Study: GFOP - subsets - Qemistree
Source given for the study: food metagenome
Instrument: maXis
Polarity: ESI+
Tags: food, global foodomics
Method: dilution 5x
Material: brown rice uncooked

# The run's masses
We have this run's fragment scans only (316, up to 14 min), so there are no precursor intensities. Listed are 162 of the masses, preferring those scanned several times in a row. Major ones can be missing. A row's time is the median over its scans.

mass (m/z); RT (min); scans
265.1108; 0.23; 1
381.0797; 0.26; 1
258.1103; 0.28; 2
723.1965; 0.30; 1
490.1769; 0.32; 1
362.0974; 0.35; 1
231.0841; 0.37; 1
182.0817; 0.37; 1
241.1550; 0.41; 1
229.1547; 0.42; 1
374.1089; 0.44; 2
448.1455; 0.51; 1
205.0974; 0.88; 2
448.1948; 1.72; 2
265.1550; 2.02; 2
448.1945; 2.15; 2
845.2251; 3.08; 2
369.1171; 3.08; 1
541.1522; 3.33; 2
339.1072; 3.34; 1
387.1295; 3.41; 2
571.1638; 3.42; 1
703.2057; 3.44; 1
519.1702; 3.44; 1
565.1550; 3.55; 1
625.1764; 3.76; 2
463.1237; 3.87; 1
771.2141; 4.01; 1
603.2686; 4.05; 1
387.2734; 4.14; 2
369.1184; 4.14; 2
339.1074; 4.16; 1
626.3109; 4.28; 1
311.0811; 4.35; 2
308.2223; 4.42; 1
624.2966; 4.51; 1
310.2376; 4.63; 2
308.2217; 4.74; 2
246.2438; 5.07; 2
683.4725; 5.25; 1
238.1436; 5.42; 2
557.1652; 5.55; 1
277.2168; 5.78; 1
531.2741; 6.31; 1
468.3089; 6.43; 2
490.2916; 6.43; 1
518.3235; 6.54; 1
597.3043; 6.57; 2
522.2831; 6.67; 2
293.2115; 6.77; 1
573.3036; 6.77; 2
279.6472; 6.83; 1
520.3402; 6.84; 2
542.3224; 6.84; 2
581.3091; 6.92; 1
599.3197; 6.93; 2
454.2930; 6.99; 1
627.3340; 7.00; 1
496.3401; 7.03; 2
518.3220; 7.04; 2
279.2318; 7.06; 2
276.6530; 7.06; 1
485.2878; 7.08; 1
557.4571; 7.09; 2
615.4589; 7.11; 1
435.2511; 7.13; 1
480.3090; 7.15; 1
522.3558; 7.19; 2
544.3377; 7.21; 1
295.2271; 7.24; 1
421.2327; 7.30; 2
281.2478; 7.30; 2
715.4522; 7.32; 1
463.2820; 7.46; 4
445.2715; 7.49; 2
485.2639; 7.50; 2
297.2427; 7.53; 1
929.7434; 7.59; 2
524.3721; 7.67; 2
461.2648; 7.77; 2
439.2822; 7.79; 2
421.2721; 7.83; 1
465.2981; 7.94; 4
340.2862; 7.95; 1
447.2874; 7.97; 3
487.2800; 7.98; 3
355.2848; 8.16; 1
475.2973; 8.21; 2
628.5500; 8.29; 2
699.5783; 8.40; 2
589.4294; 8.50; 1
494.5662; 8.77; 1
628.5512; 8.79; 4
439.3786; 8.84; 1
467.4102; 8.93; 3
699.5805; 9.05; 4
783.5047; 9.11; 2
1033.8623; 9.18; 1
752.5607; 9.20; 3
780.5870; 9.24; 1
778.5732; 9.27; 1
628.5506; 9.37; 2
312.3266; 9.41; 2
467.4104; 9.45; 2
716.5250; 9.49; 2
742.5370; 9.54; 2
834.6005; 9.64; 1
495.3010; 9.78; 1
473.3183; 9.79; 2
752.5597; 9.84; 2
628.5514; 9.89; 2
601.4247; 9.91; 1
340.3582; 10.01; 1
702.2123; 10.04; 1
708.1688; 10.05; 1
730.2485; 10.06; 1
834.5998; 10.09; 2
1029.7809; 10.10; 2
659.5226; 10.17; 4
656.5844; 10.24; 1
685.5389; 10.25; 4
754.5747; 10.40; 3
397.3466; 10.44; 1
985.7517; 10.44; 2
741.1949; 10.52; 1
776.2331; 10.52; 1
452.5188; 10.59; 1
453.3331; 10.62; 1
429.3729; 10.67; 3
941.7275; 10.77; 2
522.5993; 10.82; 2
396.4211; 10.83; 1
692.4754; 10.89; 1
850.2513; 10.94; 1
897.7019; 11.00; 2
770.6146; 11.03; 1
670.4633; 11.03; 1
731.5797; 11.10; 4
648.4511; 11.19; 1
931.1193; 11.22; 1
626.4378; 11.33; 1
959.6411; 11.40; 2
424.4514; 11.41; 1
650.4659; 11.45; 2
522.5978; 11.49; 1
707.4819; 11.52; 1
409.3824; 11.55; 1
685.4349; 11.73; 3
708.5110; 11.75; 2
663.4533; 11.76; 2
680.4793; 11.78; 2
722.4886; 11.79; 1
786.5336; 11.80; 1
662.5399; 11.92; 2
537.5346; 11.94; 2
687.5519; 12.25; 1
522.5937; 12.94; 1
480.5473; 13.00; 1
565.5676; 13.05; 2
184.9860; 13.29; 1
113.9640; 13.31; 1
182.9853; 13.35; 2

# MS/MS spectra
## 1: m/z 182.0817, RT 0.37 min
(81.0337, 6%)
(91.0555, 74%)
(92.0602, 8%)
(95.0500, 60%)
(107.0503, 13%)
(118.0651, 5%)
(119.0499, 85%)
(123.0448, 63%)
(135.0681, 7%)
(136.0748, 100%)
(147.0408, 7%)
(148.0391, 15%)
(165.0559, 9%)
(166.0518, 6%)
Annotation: [M+H]+ of Tyrosine (C9H11NO3); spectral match. C(N)(Cc1ccc(O)cc1)C(=O)O. Class: Carboxylic acids and derivatives.
Fragment ions: 95.0500 C6H7O+ (*c1ccc(O)cc1); 107.0503 C7H7O+ hydroxybenzyl; 118.0651 C8H8N+; 119.0499 C8H7O+; 123.0448 C7H7O2+; 165.0559 C9H9O3+

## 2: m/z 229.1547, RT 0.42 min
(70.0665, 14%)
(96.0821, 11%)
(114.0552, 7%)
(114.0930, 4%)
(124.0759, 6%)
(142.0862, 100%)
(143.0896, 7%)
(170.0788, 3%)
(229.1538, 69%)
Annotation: Tentatively Tmap, CC(C(=O)N1CCCC1C(=O)[O-])[N+](C)(C)C (C11H21N2O3, [M]+). (p = 0.69).
Candidates, with the chance of each: Tmap, CC(C(=O)N1CCCC1C(=O)[O-])[N+](C)(C)C as [M]+ (0.69); C[N+](C)(C)CCC(=O)N1CCCC1C(=O)O as [M]+ (in silico) (0.03); something else (0.28)
Fragment ions: 114.0552 C5H8NO2+; 124.0759 C7H10NO+; 142.0862 C7H12NO2+; 229.1538 precursor

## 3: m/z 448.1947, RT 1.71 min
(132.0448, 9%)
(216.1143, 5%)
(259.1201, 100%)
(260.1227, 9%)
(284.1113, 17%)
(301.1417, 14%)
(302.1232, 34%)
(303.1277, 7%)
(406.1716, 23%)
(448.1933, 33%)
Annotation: Tentatively NC1=NC2NCC(CNc3ccc(C(=O)NC(CCC(=O)O)C(=O)O)cc3)NC2C(=O)N1 (C19H25N7O6, [M+H]+). (p = 0.59). Class: Carboxylic acids and derivatives.
Candidates for C19H25N7O6 [M+H]+, with the chance of each: NC1=NC2NCC(CNc3ccc(C(=O)NC(CCC(=O)O)C(=O)O)cc3)NC2C(=O)N1 (0.59); something else (0.41)
Fragment ions: 132.0448 C8H6NO+; 216.1143 C12H14N3O+; 259.1201 C13H15N4O2+; 284.1113 C9H14N7O4+; 301.1417 C14H17N6O2+; 302.1232 C11H18N4O6+•; 406.1716 C18H24N5O6+; 448.1933 precursor

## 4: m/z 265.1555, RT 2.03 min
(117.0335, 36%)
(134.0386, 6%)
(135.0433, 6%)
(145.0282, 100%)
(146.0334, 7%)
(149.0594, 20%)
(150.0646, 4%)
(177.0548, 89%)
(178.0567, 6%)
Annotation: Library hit: Feruloylputrescine; C14H20N2O3; [M+H]+; COc1cc(C=CC(=O)NCCCCN)ccc1O. Compound class: Cinnamic acids and derivatives.
Fragment ions: 117.0335 C8H5O+; 145.0282 C9H5O2+; 149.0594 C9H9O2+ (*C=Cc1ccc(O)c(OC)c1); 177.0548 C10H9O3+ feruloyl acylium

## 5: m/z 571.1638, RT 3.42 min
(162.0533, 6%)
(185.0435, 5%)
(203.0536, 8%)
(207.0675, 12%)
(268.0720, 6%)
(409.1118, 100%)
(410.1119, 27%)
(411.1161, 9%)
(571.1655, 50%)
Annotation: Likely Sibiricose A6, COc1cc(C=CC(=O)OC2C(O)C(CO)OC2(CO)OC2OC(CO)C(O)C(O)C2O)cc(OC)c1O or a close isomer (C23H32O15, [M+Na]+). (p = 0.89).
Fragment ions: 203.0536 C6H12NaO6+; 409.1118 C17H22NaO10+; 571.1655 precursor

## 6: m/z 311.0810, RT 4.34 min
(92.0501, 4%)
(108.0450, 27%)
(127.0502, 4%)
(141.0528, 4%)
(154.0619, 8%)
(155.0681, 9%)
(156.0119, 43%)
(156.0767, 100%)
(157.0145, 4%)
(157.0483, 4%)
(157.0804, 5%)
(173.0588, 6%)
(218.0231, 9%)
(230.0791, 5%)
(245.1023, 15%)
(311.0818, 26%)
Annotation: Likely Sulfadimethoxine, COc1cc(NS(=O)(=O)c2ccc(N)cc2)nc(OC)n1 (C12H14N4O4S, [M+H]+). (p = 0.79). Class: Benzene and substituted derivatives.
Candidates for C12H14N4O4S [M+H]+, with the chance of each: Sulfadimethoxine, COc1cc(NS(=O)(=O)c2ccc(N)cc2)nc(OC)n1 (0.79); sulphamoprine, COc1cc(OC)nc(NS(=O)(=O)c2ccc(N)cc2)n1 (0.09); Sulfadoxine, COc1ncnc(NS(=O)(=O)c2ccc(N)cc2)c1OC (0.05); something else (0.07)
Fragment ions: 92.0501 C6H6N+ (*c1ccc(N)cc1); 108.0450 C6H6NO+; 154.0619 C6H8N3O2+ (*Nc1cc(OC)nc(OC)n1); 156.0119 C6H6NO2S+ (*S(=O)(=O)c1ccc(N)cc1); 156.0767 C6H10N3O2+ (*Nc1cc(OC)nc(OC)n1); 218.0231 C6H8N3O4S+ (*S(=O)(=O)Nc1cc(OC)nc(OC)n1); 311.0818 precursor

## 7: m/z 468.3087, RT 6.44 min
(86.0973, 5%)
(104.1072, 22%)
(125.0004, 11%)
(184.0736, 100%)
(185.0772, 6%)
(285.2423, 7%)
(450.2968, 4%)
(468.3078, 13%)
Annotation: Level 3: LPC 14:0 | C22H46NO7P | [M+H]+.
Fragment ions: 86.0973 C5H12N+; 104.1072 C5H14NO+; 125.0004 C2H6O4P+; 184.0736 C5H15NO4P+; 285.2423 C17H33O3+; 468.3078 precursor

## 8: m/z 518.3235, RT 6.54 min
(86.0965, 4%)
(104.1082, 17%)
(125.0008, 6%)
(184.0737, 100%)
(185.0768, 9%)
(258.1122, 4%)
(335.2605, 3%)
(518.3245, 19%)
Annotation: [M+H]+ of LPC 18:3, C26H48NO7P (rule-based lipid annotation).
Fragment ions: 86.0965 C5H12N+; 125.0008 C2H6O4P+; 184.0737 C5H15NO4P+; 518.3245 precursor

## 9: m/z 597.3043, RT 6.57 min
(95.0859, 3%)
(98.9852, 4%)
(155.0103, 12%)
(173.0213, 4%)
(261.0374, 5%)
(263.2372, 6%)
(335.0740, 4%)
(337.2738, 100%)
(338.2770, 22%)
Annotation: A weak lead: LPI 18:2, C27H49O12P, [M+H]+. (p = 0.67).
Fragment ions: 98.9852 H4O4P+; 155.0103 C3H8O5P+; 261.0374 C6H14O9P+; 263.2372 C18H31O+; 337.2738 C21H37O3+

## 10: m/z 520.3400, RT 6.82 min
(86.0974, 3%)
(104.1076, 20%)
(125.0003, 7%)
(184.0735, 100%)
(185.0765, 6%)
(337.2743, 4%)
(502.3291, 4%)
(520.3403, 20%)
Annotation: [M+H]+ of LPC 18:2, C26H50NO7P (rule-based lipid annotation).
Fragment ions: 104.1076 C5H14NO+; 125.0003 C2H6O4P+; 184.0735 C5H15NO4P+; 502.3291 C26H49NO6P+; 520.3403 precursor

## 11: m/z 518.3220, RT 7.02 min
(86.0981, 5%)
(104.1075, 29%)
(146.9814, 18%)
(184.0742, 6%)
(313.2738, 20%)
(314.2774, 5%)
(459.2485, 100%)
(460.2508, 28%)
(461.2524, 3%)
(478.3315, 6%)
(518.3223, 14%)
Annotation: [M+Na]+ of LPC 16:0, C24H50NO7P. (p = 0.96).
Fragment ions: 104.1075 C5H14NO+; 146.9814 C2H5NaO4P+; 313.2738 C19H37O3+; 459.2485 C21H41NaO7P+; 478.3315 C24H49NO6P+

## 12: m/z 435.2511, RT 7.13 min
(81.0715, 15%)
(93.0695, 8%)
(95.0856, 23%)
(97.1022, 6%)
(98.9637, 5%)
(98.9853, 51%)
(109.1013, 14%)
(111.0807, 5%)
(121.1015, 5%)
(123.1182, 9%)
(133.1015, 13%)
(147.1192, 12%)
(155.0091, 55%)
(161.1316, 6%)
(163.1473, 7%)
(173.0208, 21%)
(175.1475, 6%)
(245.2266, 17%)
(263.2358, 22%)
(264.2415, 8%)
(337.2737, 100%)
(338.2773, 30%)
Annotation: A weak lead: LPA 18:2, C21H39O7P, [M+H]+. A better scan would help confirm this. (p = 0.61).
Fragment ions: 93.0695 C7H9+; 95.0856 C7H11+; 97.1022 C7H13+; 98.9853 H4O4P+; 109.1013 C8H13+; 111.0807 C7H11O+; 121.1015 C9H13+; 133.1015 C10H13+; 173.0208 C3H10O6P+; 175.1475 C13H19+; 245.2266 C18H29+; 337.2737 C21H37O3+

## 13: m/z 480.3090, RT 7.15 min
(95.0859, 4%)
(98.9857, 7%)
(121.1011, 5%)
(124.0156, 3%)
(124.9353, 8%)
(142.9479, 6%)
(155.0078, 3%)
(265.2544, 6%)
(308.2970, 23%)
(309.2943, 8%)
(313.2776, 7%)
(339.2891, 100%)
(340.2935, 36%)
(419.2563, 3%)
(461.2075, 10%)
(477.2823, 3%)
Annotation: Level 3: LPE 18:1 | C23H46NO7P | [M+H]+.
Fragment ions: 95.0859 C7H11+; 121.1011 C9H13+; 339.2891 C21H39O3+

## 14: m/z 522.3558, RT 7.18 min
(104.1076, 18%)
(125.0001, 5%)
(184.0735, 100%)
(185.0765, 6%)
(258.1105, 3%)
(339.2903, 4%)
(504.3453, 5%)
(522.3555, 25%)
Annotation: Fragments are those of a lysophosphatidylcholine. Mass fits LPC 18:1, C26H52NO7P, as [M+H]+.
Fragment ions: 104.1076 C5H14NO+; 125.0001 C2H6O4P+; 184.0735 C5H15NO4P+; 339.2903 C21H39O3+; 504.3453 C26H51NO6P+; 522.3555 precursor

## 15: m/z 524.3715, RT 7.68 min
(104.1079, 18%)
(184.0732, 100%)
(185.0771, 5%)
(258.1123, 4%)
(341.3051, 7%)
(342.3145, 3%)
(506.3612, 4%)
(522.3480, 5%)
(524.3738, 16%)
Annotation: [M+H]+ of LPC 18:0, C26H54NO7P (rule-based lipid annotation).
Fragment ions: 104.1079 C5H14NO+; 184.0732 C5H15NO4P+; 341.3051 C21H41O3+; 524.3738 precursor

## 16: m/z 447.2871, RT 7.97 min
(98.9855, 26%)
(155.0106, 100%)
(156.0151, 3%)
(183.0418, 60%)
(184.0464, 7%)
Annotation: A weak lead: LPA 20:1, C23H45O7P, [M+H-H2O]+. This ion alone may not settle the call. (p = 0.56).
Fragment ions: 155.0106 C3H8O5P+; 183.0418 C5H12O5P+

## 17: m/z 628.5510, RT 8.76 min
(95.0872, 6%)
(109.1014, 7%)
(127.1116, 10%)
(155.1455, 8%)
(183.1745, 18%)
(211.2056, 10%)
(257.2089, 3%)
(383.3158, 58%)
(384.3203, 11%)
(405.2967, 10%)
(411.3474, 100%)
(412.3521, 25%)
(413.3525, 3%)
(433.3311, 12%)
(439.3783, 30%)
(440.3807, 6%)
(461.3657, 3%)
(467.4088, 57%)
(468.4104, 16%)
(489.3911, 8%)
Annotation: Level 3: TG 34:0 | C37H70O6 | [M+NH4]+.
Fragment ions: 109.1014 C8H13+; 127.1116 C8H15O+; 183.1745 C12H23O+; 211.2056 C14H27O+; 383.3158 C23H43O4+; 411.3474 C25H47O4+; 439.3783 C27H51O4+; 467.4088 C29H55O4+

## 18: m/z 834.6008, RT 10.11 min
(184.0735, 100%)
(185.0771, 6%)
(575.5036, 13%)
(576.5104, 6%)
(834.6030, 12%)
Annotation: Fragments are those of a phosphatidylcholine. Mass fits PC 40:6, C48H84NO8P, as [M+H]+. Sum composition; the individual chains are not resolved.
Fragment ions: 184.0735 C5H15NO4P+; 575.5036 C37H67O4+; 834.6030 precursor

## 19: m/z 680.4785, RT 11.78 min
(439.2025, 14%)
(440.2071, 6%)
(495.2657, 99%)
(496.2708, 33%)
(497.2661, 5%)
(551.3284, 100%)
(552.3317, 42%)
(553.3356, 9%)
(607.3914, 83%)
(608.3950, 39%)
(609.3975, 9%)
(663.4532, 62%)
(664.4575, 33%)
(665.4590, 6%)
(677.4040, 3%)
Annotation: Likely Tris(2,4-di-tert-butylphenyl)phosphate, CC(C)(C)c1ccc(OP(=O)(Oc2ccc(C(C)(C)C)cc2C(C)(C)C)Oc2ccc(C(C)(C)C)cc2C(C)(C)C)c(C(C)(C)C)c1 (C42H63O4P, [M+NH4]+). (p = 0.80). Class: Organic phosphoric acids and derivatives.
Candidates for C42H63O4P [M+NH4]+, with the chance of each: Tris(2,4-di-tert-butylphenyl)phosphate, CC(C)(C)c1ccc(OP(=O)(Oc2ccc(C(C)(C)C)cc2C(C)(C)C)Oc2ccc(C(C)(C)C)cc2C(C)(C)C)c(C(C)(C)C)c1 (0.80); something else (0.20)
Fragment ions: 495.2657 C30H40O4P+; 551.3284 C34H48O4P+; 607.3914 C38H56O4P+; 663.4532 C42H64O4P+

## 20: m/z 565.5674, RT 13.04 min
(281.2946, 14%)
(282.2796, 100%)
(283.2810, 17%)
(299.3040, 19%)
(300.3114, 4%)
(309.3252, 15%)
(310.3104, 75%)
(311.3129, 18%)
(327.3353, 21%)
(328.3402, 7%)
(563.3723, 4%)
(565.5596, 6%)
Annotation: Likely N-[2-(hexadecanoylamino)ethyl]octadecanamide, CCCCCCCCCCCCCCCCCC(=O)NCCNC(=O)CCCCCCCCCCCCCCC or a close isomer (C36H72N2O2, [M+H]+). (p = 0.73). Class: Fatty Acyls. A better scan would help confirm this.
Fragment ions: 282.2796 C18H36NO+; 310.3104 C20H40NO+

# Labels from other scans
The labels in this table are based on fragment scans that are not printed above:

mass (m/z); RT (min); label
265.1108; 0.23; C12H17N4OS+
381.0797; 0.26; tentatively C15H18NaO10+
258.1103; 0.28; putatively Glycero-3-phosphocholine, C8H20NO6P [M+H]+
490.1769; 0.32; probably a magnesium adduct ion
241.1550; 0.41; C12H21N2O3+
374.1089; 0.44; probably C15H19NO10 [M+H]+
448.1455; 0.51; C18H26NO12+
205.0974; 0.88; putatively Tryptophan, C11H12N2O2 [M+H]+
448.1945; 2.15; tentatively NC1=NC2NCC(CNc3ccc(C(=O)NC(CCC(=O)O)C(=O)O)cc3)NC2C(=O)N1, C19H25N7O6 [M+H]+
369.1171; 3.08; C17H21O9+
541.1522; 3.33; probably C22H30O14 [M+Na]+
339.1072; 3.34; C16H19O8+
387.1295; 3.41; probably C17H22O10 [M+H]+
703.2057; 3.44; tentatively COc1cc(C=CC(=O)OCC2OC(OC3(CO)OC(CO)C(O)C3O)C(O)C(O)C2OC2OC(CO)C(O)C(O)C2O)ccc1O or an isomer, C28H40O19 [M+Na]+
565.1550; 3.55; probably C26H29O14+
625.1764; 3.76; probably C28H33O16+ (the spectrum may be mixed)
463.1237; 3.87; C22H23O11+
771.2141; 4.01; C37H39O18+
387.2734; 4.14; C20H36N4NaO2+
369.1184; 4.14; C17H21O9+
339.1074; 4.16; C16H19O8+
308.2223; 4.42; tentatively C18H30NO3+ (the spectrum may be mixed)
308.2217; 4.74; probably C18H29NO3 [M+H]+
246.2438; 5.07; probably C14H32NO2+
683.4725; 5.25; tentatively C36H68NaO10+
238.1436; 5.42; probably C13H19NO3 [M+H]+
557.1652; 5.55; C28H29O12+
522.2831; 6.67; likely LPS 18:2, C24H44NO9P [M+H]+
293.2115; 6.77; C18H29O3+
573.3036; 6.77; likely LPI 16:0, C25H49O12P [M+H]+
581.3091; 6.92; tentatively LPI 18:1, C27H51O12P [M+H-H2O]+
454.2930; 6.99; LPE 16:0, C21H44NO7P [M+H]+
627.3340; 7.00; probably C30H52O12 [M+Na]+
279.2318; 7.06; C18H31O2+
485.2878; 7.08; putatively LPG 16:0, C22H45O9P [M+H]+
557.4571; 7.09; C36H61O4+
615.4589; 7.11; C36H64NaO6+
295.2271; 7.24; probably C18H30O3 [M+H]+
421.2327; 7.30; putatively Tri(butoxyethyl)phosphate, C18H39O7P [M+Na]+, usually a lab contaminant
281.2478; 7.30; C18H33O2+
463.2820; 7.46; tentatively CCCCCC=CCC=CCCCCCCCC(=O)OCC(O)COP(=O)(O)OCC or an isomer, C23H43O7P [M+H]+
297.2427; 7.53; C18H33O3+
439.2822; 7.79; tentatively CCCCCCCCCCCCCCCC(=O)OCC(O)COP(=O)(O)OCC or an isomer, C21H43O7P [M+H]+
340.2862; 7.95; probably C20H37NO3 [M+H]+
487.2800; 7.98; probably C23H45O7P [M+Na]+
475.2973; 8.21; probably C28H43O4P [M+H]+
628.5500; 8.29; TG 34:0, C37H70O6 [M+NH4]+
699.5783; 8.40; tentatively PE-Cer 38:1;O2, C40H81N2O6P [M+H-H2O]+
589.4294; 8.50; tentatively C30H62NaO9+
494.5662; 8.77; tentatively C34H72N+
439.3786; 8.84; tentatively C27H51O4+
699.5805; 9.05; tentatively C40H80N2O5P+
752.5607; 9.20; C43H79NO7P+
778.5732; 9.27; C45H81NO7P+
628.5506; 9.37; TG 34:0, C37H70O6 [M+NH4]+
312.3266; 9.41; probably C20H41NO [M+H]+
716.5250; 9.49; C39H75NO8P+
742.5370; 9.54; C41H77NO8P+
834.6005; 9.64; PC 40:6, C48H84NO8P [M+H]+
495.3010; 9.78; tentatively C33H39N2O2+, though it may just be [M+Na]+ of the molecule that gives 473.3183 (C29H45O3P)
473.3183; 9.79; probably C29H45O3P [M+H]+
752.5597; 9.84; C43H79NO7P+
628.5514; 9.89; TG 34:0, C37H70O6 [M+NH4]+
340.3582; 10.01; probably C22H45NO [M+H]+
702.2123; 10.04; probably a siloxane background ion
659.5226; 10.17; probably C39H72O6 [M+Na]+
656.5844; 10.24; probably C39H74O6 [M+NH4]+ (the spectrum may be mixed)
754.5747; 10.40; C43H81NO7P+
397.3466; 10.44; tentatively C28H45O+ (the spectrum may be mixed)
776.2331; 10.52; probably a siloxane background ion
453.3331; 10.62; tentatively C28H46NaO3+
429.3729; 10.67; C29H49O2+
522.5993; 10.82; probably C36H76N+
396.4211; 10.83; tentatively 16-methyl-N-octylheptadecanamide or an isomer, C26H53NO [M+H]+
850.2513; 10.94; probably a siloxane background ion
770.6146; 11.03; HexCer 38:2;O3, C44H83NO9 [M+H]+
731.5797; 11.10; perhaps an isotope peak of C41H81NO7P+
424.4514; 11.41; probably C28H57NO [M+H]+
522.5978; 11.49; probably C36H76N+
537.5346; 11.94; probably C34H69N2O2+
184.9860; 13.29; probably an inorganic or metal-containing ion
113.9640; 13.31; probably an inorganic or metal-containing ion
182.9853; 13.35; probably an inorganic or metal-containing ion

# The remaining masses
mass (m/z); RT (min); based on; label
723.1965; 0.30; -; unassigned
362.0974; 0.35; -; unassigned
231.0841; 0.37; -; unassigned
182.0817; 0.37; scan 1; putatively Tyrosine, C9H11NO3 [M+H]+
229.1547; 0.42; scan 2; tentatively Tmap, C11H21N2O3 [M]+
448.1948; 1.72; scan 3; tentatively NC1=NC2NCC(CNc3ccc(C(=O)NC(CCC(=O)O)C(=O)O)cc3)NC2C(=O)N1, C19H25N7O6 [M+H]+
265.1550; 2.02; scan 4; putatively Feruloylputrescine, C14H20N2O3 [M+H]+
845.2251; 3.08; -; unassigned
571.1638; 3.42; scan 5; likely Sibiricose A6 or an isomer, C23H32O15 [M+Na]+
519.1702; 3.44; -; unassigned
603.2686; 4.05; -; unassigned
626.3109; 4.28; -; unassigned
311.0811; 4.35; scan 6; likely Sulfadimethoxine, C12H14N4O4S [M+H]+, often an added standard
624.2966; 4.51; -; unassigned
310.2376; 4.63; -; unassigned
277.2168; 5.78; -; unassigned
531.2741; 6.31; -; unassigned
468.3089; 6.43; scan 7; LPC 14:0, C22H46NO7P [M+H]+
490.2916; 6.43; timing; probably [M+Na]+ of the molecule that gives 468.3089 (LPC 14:0)
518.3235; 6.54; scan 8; LPC 18:3, C26H48NO7P [M+H]+
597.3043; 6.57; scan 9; tentatively LPI 18:2, C27H49O12P [M+H]+
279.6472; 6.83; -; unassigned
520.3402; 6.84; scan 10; LPC 18:2, C26H50NO7P [M+H]+
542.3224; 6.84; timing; probably [M+Na]+ of the molecule that gives 520.3402 (LPC 18:2)
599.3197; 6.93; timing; probably [M+H]+ of the molecule that gives 581.3091 (tentatively LPI 18:1)
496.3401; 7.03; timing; probably [M+H]+ of the molecule that gives 518.3220 (LPC 16:0)
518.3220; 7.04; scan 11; LPC 16:0, C24H50NO7P [M+Na]+
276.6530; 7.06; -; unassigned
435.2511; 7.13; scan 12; tentatively LPA 18:2, C21H39O7P [M+H]+
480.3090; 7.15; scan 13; LPE 18:1, C23H46NO7P [M+H]+
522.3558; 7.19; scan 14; LPC 18:1, C26H52NO7P [M+H]+
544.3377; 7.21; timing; probably [M+Na]+ of the molecule that gives 522.3558 (LPC 18:1)
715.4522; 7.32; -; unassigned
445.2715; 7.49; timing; probably [M+H-H2O]+ of the molecule that gives 463.2820 (tentatively CCCCCC=CCC=CCCCCCCCC(=O)OCC(O)COP(=O)(O)OCC or an isomer)
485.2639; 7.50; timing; probably [M+Na]+ of the molecule that gives 463.2820 (tentatively CCCCCC=CCC=CCCCCCCCC(=O)OCC(O)COP(=O)(O)OCC or an isomer)
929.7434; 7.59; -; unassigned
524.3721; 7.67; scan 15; LPC 18:0, C26H54NO7P [M+H]+
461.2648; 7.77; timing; probably [M+Na]+ of the molecule that gives 439.2822 (tentatively CCCCCCCCCCCCCCCC(=O)OCC(O)COP(=O)(O)OCC or an isomer)
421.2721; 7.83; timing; probably [M+H-H2O]+ of the molecule that gives 439.2822 (tentatively CCCCCCCCCCCCCCCC(=O)OCC(O)COP(=O)(O)OCC or an isomer)
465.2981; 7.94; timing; probably [M+H]+ of the molecule that gives 447.2874 (tentatively LPA 20:1)
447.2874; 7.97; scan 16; tentatively LPA 20:1, C23H45O7P [M+H-H2O]+
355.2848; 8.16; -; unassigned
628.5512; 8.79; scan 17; TG 34:0, C37H70O6 [M+NH4]+
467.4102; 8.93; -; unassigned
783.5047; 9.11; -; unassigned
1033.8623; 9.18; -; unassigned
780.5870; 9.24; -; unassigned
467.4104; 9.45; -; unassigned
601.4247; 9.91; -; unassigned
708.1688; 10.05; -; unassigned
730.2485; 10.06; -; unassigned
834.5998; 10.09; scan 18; PC 40:6, C48H84NO8P [M+H]+
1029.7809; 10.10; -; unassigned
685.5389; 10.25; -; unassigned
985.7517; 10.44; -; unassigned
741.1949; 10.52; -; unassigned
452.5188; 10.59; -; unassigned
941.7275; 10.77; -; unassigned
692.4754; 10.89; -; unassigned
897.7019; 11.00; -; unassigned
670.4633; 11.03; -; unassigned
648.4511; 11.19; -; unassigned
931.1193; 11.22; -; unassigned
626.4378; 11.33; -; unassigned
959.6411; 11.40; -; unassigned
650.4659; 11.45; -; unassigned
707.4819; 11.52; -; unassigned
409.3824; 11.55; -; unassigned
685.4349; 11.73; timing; probably [M+Na]+ of the molecule that gives 680.4793 (likely Tris(2,4-di-tert-butylphenyl)phosphate), usually a lab contaminant
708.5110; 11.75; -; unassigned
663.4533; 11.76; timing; probably [M+H]+ of the molecule that gives 680.4793 (likely Tris(2,4-di-tert-butylphenyl)phosphate), usually a lab contaminant
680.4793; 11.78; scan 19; likely Tris(2,4-di-tert-butylphenyl)phosphate, C42H63O4P [M+NH4]+, usually a lab contaminant
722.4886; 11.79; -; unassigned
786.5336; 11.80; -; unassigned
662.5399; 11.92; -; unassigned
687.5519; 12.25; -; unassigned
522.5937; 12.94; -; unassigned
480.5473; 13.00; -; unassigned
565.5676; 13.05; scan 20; likely N-[2-(hexadecanoylamino)ethyl]octadecanamide or an isomer, C36H72N2O2 [M+H]+, usually a lab contaminant

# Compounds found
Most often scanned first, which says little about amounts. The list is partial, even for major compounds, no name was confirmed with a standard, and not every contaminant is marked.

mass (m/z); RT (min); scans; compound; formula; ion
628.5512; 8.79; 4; TG 34:0; C37H70O6; [M+NH4]+
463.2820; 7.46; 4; tentatively CCCCCC=CCC=CCCCCCCCC(=O)OCC(O)COP(=O)(O)OCC or an isomer; C23H43O7P; [M+H]+
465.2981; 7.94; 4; tentatively LPA 20:1; C23H45O7P; probably [M+H]+
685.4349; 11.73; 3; likely Tris(2,4-di-tert-butylphenyl)phosphate, usually a lab contaminant; C42H63O4P; probably [M+Na]+
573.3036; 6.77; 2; likely LPI 16:0; C25H49O12P; [M+H]+
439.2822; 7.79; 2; tentatively CCCCCCCCCCCCCCCC(=O)OCC(O)COP(=O)(O)OCC or an isomer; C21H43O7P; [M+H]+
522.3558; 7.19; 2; LPC 18:1; C26H52NO7P; [M+H]+
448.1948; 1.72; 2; tentatively NC1=NC2NCC(CNc3ccc(C(=O)NC(CCC(=O)O)C(=O)O)cc3)NC2C(=O)N1; C19H25N7O6; [M+H]+
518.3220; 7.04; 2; LPC 16:0; C24H50NO7P; [M+Na]+
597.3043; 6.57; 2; tentatively LPI 18:2; C27H49O12P; [M+H]+
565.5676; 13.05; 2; likely N-[2-(hexadecanoylamino)ethyl]octadecanamide or an isomer, usually a lab contaminant; C36H72N2O2; [M+H]+
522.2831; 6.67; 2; likely LPS 18:2; C24H44NO9P; [M+H]+
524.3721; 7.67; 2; LPC 18:0; C26H54NO7P; [M+H]+
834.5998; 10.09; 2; PC 40:6; C48H84NO8P; [M+H]+
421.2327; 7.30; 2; putatively Tri(butoxyethyl)phosphate, usually a lab contaminant; C18H39O7P; [M+Na]+
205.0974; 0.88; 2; putatively Tryptophan; C11H12N2O2; [M+H]+
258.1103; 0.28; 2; putatively Glycero-3-phosphocholine; C8H20NO6P; [M+H]+
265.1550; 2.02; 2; putatively Feruloylputrescine; C14H20N2O3; [M+H]+
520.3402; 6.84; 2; LPC 18:2; C26H50NO7P; [M+H]+
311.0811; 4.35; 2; likely Sulfadimethoxine, often an added standard; C12H14N4O4S; [M+H]+
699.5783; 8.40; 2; tentatively PE-Cer 38:1;O2; C40H81N2O6P; [M+H-H2O]+
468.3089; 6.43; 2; LPC 14:0; C22H46NO7P; [M+H]+
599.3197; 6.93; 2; tentatively LPI 18:1; C27H51O12P; probably [M+H]+
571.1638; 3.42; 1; likely Sibiricose A6 or an isomer; C23H32O15; [M+Na]+
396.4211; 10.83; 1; tentatively 16-methyl-N-octylheptadecanamide or an isomer; C26H53NO; [M+H]+
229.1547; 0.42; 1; tentatively Tmap; C11H21N2O3; [M]+
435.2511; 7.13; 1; tentatively LPA 18:2; C21H39O7P; [M+H]+
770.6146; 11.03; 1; HexCer 38:2;O3; C44H83NO9; [M+H]+
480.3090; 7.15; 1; LPE 18:1; C23H46NO7P; [M+H]+
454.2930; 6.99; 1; LPE 16:0; C21H44NO7P; [M+H]+
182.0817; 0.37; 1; putatively Tyrosine; C9H11NO3; [M+H]+
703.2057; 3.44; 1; tentatively COc1cc(C=CC(=O)OCC2OC(OC3(CO)OC(CO)C(O)C3O)C(O)C(O)C2OC2OC(CO)C(O)C(O)C2O)ccc1O or an isomer; C28H40O19; [M+Na]+
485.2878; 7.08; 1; putatively LPG 16:0; C22H45O9P; [M+H]+
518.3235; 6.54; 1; LPC 18:3; C26H48NO7P; [M+H]+